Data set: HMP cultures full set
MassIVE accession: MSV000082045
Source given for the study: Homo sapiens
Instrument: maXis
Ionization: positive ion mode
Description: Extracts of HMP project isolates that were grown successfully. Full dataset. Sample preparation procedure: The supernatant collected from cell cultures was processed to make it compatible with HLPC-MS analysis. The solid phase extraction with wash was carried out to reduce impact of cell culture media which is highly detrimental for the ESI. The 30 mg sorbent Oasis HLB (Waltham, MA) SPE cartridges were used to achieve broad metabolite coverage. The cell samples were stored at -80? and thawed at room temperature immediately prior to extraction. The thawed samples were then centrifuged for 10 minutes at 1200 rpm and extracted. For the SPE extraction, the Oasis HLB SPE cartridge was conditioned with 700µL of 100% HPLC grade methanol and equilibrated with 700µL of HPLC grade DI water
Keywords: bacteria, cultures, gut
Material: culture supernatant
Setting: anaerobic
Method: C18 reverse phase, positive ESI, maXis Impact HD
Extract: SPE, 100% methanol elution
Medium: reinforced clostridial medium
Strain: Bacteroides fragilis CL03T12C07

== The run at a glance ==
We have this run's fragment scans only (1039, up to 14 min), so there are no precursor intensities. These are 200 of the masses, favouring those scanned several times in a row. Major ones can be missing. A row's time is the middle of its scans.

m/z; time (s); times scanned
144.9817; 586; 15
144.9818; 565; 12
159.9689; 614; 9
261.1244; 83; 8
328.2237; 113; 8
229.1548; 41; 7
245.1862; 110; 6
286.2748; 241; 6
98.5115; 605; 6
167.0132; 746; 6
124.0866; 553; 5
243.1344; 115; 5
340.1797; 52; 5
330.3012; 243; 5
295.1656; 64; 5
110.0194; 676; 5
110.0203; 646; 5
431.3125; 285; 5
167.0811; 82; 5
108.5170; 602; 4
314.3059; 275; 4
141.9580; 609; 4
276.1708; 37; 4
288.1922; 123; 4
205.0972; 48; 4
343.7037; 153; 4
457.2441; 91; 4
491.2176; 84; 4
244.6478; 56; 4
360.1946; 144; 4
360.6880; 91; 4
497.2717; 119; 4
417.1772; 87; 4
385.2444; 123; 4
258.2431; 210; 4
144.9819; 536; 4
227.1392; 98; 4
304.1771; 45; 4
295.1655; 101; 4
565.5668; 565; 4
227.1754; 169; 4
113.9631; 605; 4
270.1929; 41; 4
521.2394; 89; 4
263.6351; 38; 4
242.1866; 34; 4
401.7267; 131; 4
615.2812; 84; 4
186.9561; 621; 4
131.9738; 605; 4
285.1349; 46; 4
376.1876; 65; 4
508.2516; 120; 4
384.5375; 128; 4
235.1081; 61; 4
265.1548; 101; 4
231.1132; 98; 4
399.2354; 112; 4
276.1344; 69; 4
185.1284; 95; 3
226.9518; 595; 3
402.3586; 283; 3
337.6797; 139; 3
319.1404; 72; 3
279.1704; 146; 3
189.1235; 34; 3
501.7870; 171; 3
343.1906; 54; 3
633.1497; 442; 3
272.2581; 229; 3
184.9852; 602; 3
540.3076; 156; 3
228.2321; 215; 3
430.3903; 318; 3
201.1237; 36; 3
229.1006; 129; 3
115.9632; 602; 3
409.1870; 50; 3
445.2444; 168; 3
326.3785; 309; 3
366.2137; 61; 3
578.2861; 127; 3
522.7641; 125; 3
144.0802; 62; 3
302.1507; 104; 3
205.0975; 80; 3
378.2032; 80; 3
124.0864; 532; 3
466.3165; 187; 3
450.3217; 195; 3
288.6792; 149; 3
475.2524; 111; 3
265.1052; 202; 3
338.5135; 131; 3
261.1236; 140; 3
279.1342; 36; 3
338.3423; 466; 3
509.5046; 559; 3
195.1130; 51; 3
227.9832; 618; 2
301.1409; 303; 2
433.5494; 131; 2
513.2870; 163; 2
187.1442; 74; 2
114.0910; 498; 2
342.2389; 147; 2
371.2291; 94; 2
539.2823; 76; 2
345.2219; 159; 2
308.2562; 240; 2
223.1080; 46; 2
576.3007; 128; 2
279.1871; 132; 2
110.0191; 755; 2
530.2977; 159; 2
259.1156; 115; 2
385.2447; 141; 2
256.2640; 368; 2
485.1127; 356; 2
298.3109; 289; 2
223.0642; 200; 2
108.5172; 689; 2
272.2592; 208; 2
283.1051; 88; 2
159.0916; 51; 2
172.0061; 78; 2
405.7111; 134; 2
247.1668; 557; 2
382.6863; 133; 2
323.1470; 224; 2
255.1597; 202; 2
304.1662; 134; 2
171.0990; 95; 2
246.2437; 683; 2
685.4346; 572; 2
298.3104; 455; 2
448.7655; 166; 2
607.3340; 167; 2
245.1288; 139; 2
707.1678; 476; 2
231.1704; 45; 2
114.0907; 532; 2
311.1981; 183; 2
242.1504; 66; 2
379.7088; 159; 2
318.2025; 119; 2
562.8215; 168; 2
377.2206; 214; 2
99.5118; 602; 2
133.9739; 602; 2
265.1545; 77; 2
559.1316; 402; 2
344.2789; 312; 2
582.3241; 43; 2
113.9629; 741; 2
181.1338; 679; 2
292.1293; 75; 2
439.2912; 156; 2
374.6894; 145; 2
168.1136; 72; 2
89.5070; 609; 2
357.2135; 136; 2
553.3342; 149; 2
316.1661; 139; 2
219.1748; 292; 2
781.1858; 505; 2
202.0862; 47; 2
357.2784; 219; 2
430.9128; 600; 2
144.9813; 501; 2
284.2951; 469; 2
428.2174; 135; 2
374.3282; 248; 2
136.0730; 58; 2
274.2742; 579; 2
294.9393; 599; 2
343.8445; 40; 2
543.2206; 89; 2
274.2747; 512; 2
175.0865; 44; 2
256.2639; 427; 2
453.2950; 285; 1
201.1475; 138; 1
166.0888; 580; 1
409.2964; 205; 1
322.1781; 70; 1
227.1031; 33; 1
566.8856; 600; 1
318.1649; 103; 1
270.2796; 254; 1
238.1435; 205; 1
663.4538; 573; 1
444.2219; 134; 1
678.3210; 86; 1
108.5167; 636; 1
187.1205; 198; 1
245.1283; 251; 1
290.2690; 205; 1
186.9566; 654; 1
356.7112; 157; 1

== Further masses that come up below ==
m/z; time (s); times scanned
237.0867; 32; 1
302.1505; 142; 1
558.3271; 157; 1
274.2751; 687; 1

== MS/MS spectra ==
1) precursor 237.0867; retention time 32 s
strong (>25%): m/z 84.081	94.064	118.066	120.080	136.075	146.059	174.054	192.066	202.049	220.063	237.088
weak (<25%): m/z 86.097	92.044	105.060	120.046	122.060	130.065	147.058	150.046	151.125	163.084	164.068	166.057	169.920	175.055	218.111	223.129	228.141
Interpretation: [M+H]+ of C11H12N2O4. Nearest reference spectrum Formylkynurenine, NC(CC(=O)c1ccccc1NC=O)C(=O)O; the fit is partial, so an isomer is as likely.
Assigned peaks:
  237.088: C11H13N2O4+ (precursor)
  202.049: C11H8NO3+ (H2O + NH3 lost)
  192.066: C10H10NO3+ (CH3NO lost)
  174.054: C10H8NO2+ (CH5NO2 lost)
  146.059: C9H8NO+ (C2H5NO3 lost)
  136.075: C8H10NO+
  130.065: C9H8N+
  122.060: C7H8NO+
  118.066: C8H8N+
  94.064: C6H8N+
  84.081: C5H10N+

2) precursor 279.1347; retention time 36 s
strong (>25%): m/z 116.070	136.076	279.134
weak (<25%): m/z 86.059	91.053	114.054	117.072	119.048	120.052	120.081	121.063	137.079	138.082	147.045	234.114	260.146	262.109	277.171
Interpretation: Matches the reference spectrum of tyrosyl-proline. Formula C14H18N2O4, ion [M+H]+, structure NC(Cc1ccc(O)cc1)C(=O)N1CCCC1C(=O)O.
Assigned peaks:
  279.134: C14H19N2O4+ (precursor)
  147.045: C9H7O2+
  136.076: C8H10NO+ tyrosine immonium
  120.081: C8H10N+ phenylalanine immonium
  119.048: C8H7O+
  116.070: C5H10NO2+ (piece *N1CCCC1C(=O)O)
  114.054: C5H8NO2+ (piece *N1CCCC1C(=O)O)
  91.053: C7H7+ benzyl/tropylium

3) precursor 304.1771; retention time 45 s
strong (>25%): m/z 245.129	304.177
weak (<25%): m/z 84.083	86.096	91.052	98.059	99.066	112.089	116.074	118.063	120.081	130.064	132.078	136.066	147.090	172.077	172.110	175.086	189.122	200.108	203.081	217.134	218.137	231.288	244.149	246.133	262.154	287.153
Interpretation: Likely N=C(N)NCCCC1NC(=O)C(Cc2ccccc2)NC1=O or a close isomer (C15H21N5O2, [M+H]+). Likely class: Carboxylic acids and derivatives.
Assigned peaks:
  304.177: C15H22N5O2+ (precursor)
  245.129: C14H17N2O2+ (CH5N3 lost)
  217.134: C13H17N2O+ (C2H5N3O lost)
  203.081: C11H11N2O2+
  200.108: C13H14NO+
  175.086: C10H11N2O+
  130.064: C9H8N+
  120.081: C8H10N+
  98.059: C5H8NO+

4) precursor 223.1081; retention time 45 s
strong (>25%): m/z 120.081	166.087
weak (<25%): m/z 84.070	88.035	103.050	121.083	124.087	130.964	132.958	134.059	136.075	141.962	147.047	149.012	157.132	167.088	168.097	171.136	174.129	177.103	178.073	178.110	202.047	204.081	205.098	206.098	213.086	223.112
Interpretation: C11H14N2O3, seen as [M+H]+. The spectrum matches Glycyl-L-phenylalanine, NCC(=O)NC(Cc1ccccc1)C(=O)O (MSI level 2). Isomers are not excluded.
Assigned peaks:
  205.098: C11H13N2O2+ (H2O lost)
  177.103: C10H13N2O+ (CH2O2 lost)
  166.087: C9H12NO2+ (piece *NC(Cc1ccccc1)C(=O)O)
  120.081: C8H10N+ phenylalanine immonium
  103.050: C3H7N2O2+

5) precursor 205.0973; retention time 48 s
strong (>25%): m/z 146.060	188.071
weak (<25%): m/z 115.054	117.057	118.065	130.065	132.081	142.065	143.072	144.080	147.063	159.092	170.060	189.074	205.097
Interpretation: C11H12N2O2, seen as [M+H]+. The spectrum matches Tryptophan, NC(Cc1c[nH]c2ccccc12)C(=O)O (MSI level 2). Alternative with the same formula: O=C(O)CNCc1c[nH]c2ccccc12.
Assigned peaks:
  205.097: C11H13N2O2+ (precursor)
  188.071: C11H10NO2+ (NH3 lost)
  170.060: C11H8NO+ (H2O + NH3 lost)
  159.092: C10H11N2+ (CH2O2 lost)
  146.060: C9H8NO+ (C2H5NO lost)
  144.080: C10H10N+ (CH3NO2 lost)
  142.065: C10H8N+ (CH5NO2 lost)
  132.081: C9H10N+ (C2H3NO2 lost)
  130.065: C9H8N+ (C2H5NO2 lost)
  118.065: C8H8N+ (C3H5NO2 lost)
  115.054: C9H7+ (C2H6N2O2 lost)

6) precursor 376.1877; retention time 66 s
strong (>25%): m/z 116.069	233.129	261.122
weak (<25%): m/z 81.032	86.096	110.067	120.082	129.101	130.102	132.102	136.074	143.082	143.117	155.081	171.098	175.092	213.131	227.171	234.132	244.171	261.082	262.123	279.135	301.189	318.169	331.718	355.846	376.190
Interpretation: Likely Pro-Tyr-Pro, O=C(NC(Cc1ccc(O)cc1)C(=O)N1CCCC1C(=O)O)C1CCCN1 or a close isomer (C19H25N3O5, [M+H]+).
Assigned peaks:
  261.122: C14H17N2O3+
  233.129: C13H17N2O2+
  136.074: C8H10NO+
  116.069: C5H10NO2+
  86.096: C5H12N+

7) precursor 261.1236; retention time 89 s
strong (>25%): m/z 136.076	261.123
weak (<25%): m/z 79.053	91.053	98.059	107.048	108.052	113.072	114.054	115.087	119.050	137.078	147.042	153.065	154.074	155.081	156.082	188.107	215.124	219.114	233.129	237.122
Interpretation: Tentative: cyclo(tyrosyl-prolyl) (C14H16N2O3, [M+H]+), O=C1C(Cc2ccc(O)cc2)N=C(O)C2CCCN12, or a close isomer.
Assigned peaks:
  261.123: C14H17N2O3+ (precursor)
  233.129: C13H17N2O2+ (CO lost)
  188.107: C12H14NO+ (C2H3NO2 lost)
  155.081: C7H11N2O2+
  154.074: C7H10N2O2+•
  153.065: C7H9N2O2+
  136.076: C8H10NO+
  119.050: C8H7O+
  114.054: C5H8NO2+
  107.048: C7H7O+
  98.059: C5H8NO+
  91.053: C7H7+
  79.053: C6H7+

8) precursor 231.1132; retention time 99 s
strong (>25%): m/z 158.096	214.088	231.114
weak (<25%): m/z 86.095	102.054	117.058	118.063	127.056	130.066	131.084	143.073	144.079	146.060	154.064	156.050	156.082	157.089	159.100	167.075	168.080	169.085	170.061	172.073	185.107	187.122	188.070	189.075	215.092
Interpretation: [M+H]+, C13H14N2O2, c12ccccc1c1c([nH]2)C(C)NC(C(=O)O)C1, Tetrahydroharman-3-carboxylic acid [level 2].
Assigned peaks:
  231.114: C13H15N2O2+ (precursor)
  188.070: C11H10NO2+ (C2H5N lost)
  187.122: C12H15N2+ (CO2 lost)
  185.107: C12H13N2+ (CH2O2 lost)
  170.061: C11H8NO+ (C2H7NO lost)
  168.080: C12H10N+ (CH5NO2 lost)
  158.096: C11H12N+ (C2H3NO2 lost)
  154.064: C11H8N+ (C2H7NO2 lost)
  146.060: C9H8NO+ (C4H7NO lost)
  143.073: C10H9N+•
  130.066: C9H8N+ indolylmethyl (quinolinium)
  102.054: C4H8NO2+

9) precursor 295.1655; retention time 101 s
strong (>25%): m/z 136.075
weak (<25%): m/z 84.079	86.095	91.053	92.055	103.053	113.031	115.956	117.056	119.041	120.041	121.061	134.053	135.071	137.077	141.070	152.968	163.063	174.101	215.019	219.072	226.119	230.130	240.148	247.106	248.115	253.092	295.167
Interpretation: Formula C15H22N2O4, ion [M+H]+. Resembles H-Tyr-Ile-OH (CCC(C)C(NC(=O)C(N)Cc1ccc(O)cc1)C(=O)O) but not peak for peak; possibly an isomer. Alternative with the same formula: H-Tyr-Leu-OH (CC(C)CC(NC(=O)C(N)Cc1ccc(O)cc1)C(=O)O).
Assigned peaks:
  295.167: C15H23N2O4+ (precursor)
  136.075: C8H10NO+
  121.061: C3H9N2O3+
  91.053: C7H7+
  86.095: C5H12N+

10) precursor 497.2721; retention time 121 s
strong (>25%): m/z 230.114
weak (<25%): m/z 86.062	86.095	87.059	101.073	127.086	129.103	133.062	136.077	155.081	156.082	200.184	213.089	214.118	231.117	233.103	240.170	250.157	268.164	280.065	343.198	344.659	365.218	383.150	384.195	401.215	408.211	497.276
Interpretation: [M+H]+ of C22H36N6O7; a weak lead is CCC(C)C(NC(=O)C1CCCN1C(=O)CN)C(=O)N1CCCC1C(=O)NC(CC(N)=O)C(=O)O or something close to it.
Assigned peaks:
  497.276: C22H37N6O7+ (precursor)
  268.164: C13H22N3O3+
  213.089: C10H9N6+
  155.081: C7H11N2O2+
  127.086: C6H11N2O+
  86.095: C5H12N+

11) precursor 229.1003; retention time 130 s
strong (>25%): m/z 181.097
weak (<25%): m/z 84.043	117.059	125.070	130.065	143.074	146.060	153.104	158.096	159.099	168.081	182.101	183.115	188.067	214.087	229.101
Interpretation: [M+H]+ of C10H16N2O2S; a weak lead is cyclo(methionylpropyl), CSCCC1NC(=O)C2CCCN2C1=O or something close to it. Likely class: Carboxylic acids and derivatives.
Assigned peaks:
  229.101: C10H17N2O2S+ (precursor)
  181.097: C9H13N2O2+ (CH4S lost)
  125.070: C6H9N2O+

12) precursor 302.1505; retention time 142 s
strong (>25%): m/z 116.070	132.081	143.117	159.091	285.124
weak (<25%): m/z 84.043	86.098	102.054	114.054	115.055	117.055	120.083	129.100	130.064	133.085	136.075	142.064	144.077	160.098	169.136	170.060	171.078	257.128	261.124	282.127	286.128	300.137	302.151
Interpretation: Likely trp-pro, NC(Cc1c[nH]c2ccccc12)C(=O)N1CCCC1C(=O)O or a close isomer (C16H19N3O3, [M+H]+).
Assigned peaks:
  302.151: C16H20N3O3+ (precursor)
  285.124: C16H17N2O3+ (NH3 lost)
  261.124: C14H17N2O3+ (C2H3N lost)
  257.128: C15H17N2O2+ (CH3NO lost)
  170.060: C11H8NO+
  159.091: C10H11N2+
  144.077: C5H10N3O2+
  143.117: C7H15N2O+
  142.064: C10H8N+
  136.075: C8H10NO+
  132.081: C9H10N+
  130.064: C9H8N+
  117.055: C5H9O3+
  116.070: C5H10NO2+
  115.055: C9H7+
  114.054: C5H8NO2+
  102.054: C4H8NO2+
  84.043: C4H6NO+

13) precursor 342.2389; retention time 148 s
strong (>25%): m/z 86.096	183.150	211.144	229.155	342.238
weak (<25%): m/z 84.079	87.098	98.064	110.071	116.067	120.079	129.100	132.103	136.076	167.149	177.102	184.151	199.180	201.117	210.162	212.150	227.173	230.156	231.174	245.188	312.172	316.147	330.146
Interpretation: Tentative: diprotin A (C17H31N3O4, [M+H]+), CCC(C)C(N)C(=O)N1CCCC1C(=O)NC(C(=O)O)C(C)CC, or a close isomer.
Assigned peaks:
  342.238: C17H32N3O4+ (precursor)
  229.155: C11H21N2O3+
  211.144: C11H19N2O2+
  183.150: C10H19N2O+
  132.103: C6H14NO2+
  86.096: C5H12N+

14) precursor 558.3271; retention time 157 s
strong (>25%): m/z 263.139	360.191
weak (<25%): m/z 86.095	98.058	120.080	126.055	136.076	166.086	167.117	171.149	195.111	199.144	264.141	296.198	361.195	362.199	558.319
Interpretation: Likely CC(C)C(N)C(=O)NC(C(=O)N1CCCC1C(=O)N1CCCC1C(=O)NC(Cc1ccccc1)C(=O)O)C(C)C or a close isomer (C29H43N5O6, [M+H]+).
Assigned peaks:
  360.191: C19H26N3O4+
  263.139: C14H19N2O3+

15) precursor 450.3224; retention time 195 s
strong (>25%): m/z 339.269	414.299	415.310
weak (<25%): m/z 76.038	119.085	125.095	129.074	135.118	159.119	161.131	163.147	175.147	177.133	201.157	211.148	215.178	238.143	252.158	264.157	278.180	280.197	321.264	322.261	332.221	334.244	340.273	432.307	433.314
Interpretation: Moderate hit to Glycoursodeoxycholic acid, CC(CCC(=O)NCC(=O)O)C1CCC2C3C(O)CC4CC(O)CCC4(C)C3CCC12C; C26H43NO5 as [M+H]+. The formula is firmer than the structure. The spectrum does not separate it from Glycohyodeoxycholic acid (CC(CCC(=O)NCC(=O)O)C1CCC2C3CC(O)C4CC(O)CCC4(C)C3CCC12C).
Assigned peaks:
  432.307: C26H42NO4+ (H2O lost)
  414.299: C26H40NO3+ (2 H2O lost)
  339.269: C24H35O+
  238.143: C13H20NO3+
  215.178: C16H23+

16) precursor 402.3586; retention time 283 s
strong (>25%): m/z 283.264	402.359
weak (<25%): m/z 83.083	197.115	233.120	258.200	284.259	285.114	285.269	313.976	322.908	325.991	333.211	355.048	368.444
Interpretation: [M]+ of C23H48NO4; a weak lead is 2-hexadecanoyloxyethyl-bis(2-hydroxyethyl)-methylazanium, CCCCCCCCCCCCCCCC(=O)OCC[N+](C)(CCO)CCO or something close to it.
Assigned peaks:
  402.359: C23H48NO4+ (precursor)
  284.259: C17H34NO2+
  283.264: C18H35O2+

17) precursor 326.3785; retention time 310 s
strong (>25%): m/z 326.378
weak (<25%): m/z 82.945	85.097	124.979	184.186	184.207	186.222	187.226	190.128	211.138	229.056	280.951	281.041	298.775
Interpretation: Didecyl-dimethylammonium, CCCCCCCCCC[N+](C)(C)CCCCCCCCCC or a close isomer (C22H48N, [M]+). Likely class: Organonitrogen compounds.
Assigned peaks:
  326.378: C22H48N+ (precursor)
  186.222: C12H28N+
Ranked candidates for C22H48N [M]+:
  Didecyl-dimethylammonium, CCCCCCCCCC[N+](C)(C)CCCCCCCCCC (0.43)
  something else (0.57)

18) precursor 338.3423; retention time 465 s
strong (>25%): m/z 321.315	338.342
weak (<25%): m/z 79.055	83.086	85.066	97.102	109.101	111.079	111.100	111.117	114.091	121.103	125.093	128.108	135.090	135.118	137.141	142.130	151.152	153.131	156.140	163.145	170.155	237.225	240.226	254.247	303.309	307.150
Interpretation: Likely the lipid FA 22:1 amide (C22H43NO, [M+H]+).

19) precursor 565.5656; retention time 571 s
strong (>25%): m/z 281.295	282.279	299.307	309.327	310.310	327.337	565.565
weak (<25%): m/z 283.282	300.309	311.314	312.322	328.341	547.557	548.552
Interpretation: Likely N-[2-(hexadecanoylamino)ethyl]octadecanamide, CCCCCCCCCCCCCCCCCC(=O)NCCNC(=O)CCCCCCCCCCCCCCC or a close isomer (C36H72N2O2, [M+H]+).
Assigned peaks:
  565.565: C36H73N2O2+ (precursor)
  327.337: C20H43N2O+
  310.310: C20H40NO+
  309.327: C20H41N2+
  299.307: C18H39N2O+
  282.279: C18H36NO+
  281.295: C18H37N2+

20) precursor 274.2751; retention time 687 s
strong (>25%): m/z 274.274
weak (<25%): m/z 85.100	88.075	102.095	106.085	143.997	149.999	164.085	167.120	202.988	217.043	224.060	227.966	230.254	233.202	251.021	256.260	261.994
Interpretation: Lauryldiethanolamine, CCCCCCCCCCCCN(CCO)CCO or a close isomer (C16H35NO2, [M+H]+).

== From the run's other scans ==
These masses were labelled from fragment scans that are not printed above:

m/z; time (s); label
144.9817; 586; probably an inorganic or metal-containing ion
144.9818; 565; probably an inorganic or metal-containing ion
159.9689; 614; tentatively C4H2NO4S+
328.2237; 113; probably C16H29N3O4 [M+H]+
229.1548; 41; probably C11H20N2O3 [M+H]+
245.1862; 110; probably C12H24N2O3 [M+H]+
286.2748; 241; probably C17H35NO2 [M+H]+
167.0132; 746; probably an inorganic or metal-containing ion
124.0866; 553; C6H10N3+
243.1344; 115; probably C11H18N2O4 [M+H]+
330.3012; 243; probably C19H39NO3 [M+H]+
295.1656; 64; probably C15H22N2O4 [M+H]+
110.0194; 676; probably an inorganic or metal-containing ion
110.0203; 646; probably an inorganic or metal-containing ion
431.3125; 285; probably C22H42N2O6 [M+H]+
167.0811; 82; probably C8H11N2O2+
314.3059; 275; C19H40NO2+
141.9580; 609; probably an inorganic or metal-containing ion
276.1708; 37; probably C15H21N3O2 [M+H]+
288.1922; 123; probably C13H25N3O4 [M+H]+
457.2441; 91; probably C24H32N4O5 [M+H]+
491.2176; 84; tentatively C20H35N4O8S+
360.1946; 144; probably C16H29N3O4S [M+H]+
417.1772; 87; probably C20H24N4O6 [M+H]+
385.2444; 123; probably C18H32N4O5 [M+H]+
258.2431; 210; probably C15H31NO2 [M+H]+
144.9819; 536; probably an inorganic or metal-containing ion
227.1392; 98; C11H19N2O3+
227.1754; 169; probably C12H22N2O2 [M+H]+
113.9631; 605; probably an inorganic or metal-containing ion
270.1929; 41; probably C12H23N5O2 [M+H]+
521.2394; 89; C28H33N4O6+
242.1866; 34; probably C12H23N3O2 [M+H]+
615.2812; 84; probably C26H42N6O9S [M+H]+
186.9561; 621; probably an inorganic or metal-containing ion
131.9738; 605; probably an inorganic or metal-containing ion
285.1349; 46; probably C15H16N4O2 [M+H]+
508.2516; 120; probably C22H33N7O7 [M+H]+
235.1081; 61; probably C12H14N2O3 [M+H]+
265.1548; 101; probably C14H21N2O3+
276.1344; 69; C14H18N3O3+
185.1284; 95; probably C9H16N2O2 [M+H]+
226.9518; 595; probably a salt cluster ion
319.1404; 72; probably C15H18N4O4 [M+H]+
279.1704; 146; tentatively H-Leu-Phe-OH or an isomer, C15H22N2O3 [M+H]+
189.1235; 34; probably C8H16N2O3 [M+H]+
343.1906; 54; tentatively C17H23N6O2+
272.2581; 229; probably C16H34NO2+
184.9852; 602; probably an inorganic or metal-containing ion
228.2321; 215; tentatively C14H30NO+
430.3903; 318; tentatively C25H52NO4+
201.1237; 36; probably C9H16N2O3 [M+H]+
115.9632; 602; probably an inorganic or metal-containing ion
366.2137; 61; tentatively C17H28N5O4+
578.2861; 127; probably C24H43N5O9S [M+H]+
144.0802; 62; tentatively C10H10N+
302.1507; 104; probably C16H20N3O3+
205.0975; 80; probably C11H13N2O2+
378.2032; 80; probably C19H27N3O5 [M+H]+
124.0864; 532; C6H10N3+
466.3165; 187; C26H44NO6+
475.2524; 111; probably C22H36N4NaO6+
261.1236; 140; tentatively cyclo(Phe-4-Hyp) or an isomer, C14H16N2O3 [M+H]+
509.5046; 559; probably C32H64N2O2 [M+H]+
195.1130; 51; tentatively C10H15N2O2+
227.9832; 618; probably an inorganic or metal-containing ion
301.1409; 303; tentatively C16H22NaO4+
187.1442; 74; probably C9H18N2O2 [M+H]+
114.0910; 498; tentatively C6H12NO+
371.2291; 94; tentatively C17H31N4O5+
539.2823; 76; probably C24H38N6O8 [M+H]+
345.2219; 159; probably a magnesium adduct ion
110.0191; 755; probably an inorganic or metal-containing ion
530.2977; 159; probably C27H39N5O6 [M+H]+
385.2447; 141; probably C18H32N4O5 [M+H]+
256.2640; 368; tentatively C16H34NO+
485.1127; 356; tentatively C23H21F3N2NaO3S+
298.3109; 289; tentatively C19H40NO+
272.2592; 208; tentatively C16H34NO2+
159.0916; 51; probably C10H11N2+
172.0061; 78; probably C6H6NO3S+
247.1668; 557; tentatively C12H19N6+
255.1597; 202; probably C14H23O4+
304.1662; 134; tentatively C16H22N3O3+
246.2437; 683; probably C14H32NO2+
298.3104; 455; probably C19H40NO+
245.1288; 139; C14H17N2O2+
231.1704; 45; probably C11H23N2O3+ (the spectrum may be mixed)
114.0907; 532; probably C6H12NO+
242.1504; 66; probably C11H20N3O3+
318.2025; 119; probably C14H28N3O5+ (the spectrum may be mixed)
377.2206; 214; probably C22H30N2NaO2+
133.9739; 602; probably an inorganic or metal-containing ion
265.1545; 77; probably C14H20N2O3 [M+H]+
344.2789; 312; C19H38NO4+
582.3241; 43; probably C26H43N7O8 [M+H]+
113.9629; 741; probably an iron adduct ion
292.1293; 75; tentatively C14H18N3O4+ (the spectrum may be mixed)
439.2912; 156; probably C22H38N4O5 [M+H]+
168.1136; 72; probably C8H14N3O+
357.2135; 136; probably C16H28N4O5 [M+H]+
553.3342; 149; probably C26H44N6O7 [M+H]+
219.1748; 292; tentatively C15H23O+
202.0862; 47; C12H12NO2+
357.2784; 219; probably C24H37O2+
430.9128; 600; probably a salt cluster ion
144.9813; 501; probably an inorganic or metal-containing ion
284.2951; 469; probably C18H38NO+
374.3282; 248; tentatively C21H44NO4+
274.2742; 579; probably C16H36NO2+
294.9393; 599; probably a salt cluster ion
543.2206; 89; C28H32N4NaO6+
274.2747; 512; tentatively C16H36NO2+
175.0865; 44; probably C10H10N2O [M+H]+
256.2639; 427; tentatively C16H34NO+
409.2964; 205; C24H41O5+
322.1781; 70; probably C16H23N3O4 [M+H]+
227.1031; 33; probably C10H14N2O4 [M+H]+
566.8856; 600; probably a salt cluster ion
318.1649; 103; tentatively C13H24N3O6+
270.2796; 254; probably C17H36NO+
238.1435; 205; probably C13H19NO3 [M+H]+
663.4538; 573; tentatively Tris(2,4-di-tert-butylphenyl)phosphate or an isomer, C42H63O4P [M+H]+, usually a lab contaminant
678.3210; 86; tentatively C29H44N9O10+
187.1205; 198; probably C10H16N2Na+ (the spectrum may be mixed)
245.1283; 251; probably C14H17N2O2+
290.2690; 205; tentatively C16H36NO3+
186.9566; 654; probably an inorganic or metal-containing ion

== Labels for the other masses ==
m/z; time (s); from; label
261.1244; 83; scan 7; tentatively cyclo(tyrosyl-prolyl) or an isomer, C14H16N2O3 [M+H]+
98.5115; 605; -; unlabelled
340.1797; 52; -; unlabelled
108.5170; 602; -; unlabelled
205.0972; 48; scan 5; putatively Tryptophan or an isomer, C11H12N2O2 [M+H]+
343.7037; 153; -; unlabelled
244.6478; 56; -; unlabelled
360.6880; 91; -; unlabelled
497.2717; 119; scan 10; tentatively CCC(C)C(NC(=O)C1CCCN1C(=O)CN)C(=O)N1CCCC1C(=O)NC(CC(N)=O)C(=O)O or an isomer, C22H36N6O7 [M+H]+
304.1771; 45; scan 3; likely N=C(N)NCCCC1NC(=O)C(Cc2ccccc2)NC1=O or an isomer, C15H21N5O2 [M+H]+
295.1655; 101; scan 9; tentatively H-Tyr-Ile-OH or an isomer, C15H22N2O4 [M+H]+
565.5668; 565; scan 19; likely N-[2-(hexadecanoylamino)ethyl]octadecanamide or an isomer, C36H72N2O2 [M+H]+, usually a lab contaminant
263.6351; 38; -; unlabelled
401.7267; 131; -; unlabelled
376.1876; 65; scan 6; likely Pro-Tyr-Pro or an isomer, C19H25N3O5 [M+H]+
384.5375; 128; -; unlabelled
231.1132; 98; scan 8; putatively Tetrahydroharman-3-carboxylic acid, C13H14N2O2 [M+H]+
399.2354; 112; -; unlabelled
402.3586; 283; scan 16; tentatively 2-hexadecanoyloxyethyl-bis(2-hydroxyethyl)-methylazanium or an isomer, C23H48NO4 [M]+, usually a lab contaminant
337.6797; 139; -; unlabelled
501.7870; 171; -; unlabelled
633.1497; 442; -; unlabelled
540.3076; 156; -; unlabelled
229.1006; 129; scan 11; tentatively cyclo(methionylpropyl) or an isomer, C10H16N2O2S [M+H]+
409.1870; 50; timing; probably [2M+H]+ of the molecule that gives 205.0972 (putatively Tryptophan or an isomer)
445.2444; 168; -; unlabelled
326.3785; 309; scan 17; Didecyl-dimethylammonium or an isomer, C22H48N [M]+, usually a lab contaminant
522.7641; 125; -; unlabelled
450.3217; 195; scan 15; tentatively Glycoursodeoxycholic acid or an isomer, C26H43NO5 [M+H]+
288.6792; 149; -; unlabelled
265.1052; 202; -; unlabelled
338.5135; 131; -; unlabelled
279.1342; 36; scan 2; putatively tyrosyl-proline, C14H18N2O4 [M+H]+
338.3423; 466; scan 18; likely FA 22:1 amide, C22H43NO [M+H]+, usually a lab contaminant
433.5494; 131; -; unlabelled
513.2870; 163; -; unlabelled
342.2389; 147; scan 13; tentatively diprotin A or an isomer, C17H31N3O4 [M+H]+
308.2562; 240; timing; probably [M+Na]+ of the molecule that gives 286.2748 (C17H35NO2)
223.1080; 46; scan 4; putatively Glycyl-L-phenylalanine, C11H14N2O3 [M+H]+
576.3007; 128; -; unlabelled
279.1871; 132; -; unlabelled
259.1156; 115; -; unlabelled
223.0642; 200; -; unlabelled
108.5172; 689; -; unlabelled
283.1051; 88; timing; probably [M+Na]+ of the molecule that gives 261.1244 (tentatively cyclo(tyrosyl-prolyl) or an isomer)
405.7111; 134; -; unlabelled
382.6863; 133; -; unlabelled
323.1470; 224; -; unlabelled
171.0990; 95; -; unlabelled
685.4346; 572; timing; probably [M+Na]+ of the molecule that gives 663.4538 (tentatively Tris(2,4-di-tert-butylphenyl)phosphate or an isomer), usually a lab contaminant
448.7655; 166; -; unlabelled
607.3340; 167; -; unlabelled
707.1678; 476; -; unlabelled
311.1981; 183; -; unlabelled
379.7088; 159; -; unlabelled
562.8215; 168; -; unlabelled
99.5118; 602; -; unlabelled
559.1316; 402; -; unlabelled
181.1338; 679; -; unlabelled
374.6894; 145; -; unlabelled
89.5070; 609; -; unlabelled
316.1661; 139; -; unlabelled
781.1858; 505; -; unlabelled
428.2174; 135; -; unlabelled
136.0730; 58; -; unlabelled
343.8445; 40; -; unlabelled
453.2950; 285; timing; probably [M+Na]+ of the molecule that gives 431.3125 (C22H42N2O6)
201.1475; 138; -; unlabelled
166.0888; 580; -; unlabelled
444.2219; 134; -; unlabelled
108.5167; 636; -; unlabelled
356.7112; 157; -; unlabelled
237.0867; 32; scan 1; tentatively Formylkynurenine or an isomer, C11H12N2O4 [M+H]+
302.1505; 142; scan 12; likely trp-pro or an isomer, C16H19N3O3 [M+H]+
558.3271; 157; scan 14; likely CC(C)C(N)C(=O)NC(C(=O)N1CCCC1C(=O)N1CCCC1C(=O)NC(Cc1ccccc1)C(=O)O)C(C)C or an isomer, C29H43N5O6 [M+H]+
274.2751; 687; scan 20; likely Lauryldiethanolamine or an isomer, C16H35NO2 [M+H]+, usually a lab contaminant

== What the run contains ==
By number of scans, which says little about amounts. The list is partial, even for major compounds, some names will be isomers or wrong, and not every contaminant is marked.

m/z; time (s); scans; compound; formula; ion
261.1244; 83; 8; tentatively cyclo(tyrosyl-prolyl) or an isomer; C14H16N2O3; [M+H]+
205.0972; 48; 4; putatively Tryptophan or an isomer; C11H12N2O2; [M+H]+
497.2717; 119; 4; tentatively CCC(C)C(NC(=O)C1CCCN1C(=O)CN)C(=O)N1CCCC1C(=O)NC(CC(N)=O)C(=O)O or an isomer; C22H36N6O7; [M+H]+
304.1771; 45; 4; likely N=C(N)NCCCC1NC(=O)C(Cc2ccccc2)NC1=O or an isomer; C15H21N5O2; [M+H]+
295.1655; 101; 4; tentatively H-Tyr-Ile-OH or an isomer; C15H22N2O4; [M+H]+
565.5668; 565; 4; likely N-[2-(hexadecanoylamino)ethyl]octadecanamide or an isomer, usually a lab contaminant; C36H72N2O2; [M+H]+
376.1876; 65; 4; likely Pro-Tyr-Pro or an isomer; C19H25N3O5; [M+H]+
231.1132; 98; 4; putatively Tetrahydroharman-3-carboxylic acid; C13H14N2O2; [M+H]+
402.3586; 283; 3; tentatively 2-hexadecanoyloxyethyl-bis(2-hydroxyethyl)-methylazanium or an isomer, usually a lab contaminant; C23H48NO4; [M]+
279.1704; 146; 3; tentatively H-Leu-Phe-OH or an isomer; C15H22N2O3; [M+H]+
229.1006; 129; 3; tentatively cyclo(methionylpropyl) or an isomer; C10H16N2O2S; [M+H]+
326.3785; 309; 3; Didecyl-dimethylammonium or an isomer, usually a lab contaminant; C22H48N; [M]+
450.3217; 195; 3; tentatively Glycoursodeoxycholic acid or an isomer; C26H43NO5; [M+H]+
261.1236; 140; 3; tentatively cyclo(Phe-4-Hyp) or an isomer; C14H16N2O3; [M+H]+
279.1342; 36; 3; putatively tyrosyl-proline; C14H18N2O4; [M+H]+
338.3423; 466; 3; likely FA 22:1 amide, usually a lab contaminant; C22H43NO; [M+H]+
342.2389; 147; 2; tentatively diprotin A or an isomer; C17H31N3O4; [M+H]+
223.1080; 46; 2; putatively Glycyl-L-phenylalanine; C11H14N2O3; [M+H]+
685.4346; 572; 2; tentatively Tris(2,4-di-tert-butylphenyl)phosphate or an isomer, usually a lab contaminant; C42H63O4P; probably [M+Na]+
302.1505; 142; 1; likely trp-pro or an isomer; C16H19N3O3; [M+H]+
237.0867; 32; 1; tentatively Formylkynurenine or an isomer; C11H12N2O4; [M+H]+
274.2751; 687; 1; likely Lauryldiethanolamine or an isomer, usually a lab contaminant; C16H35NO2; [M+H]+
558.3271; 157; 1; likely CC(C)C(N)C(=O)NC(C(=O)N1CCCC1C(=O)N1CCCC1C(=O)NC(Cc1ccccc1)C(=O)O)C(C)C or an isomer; C29H43N5O6; [M+H]+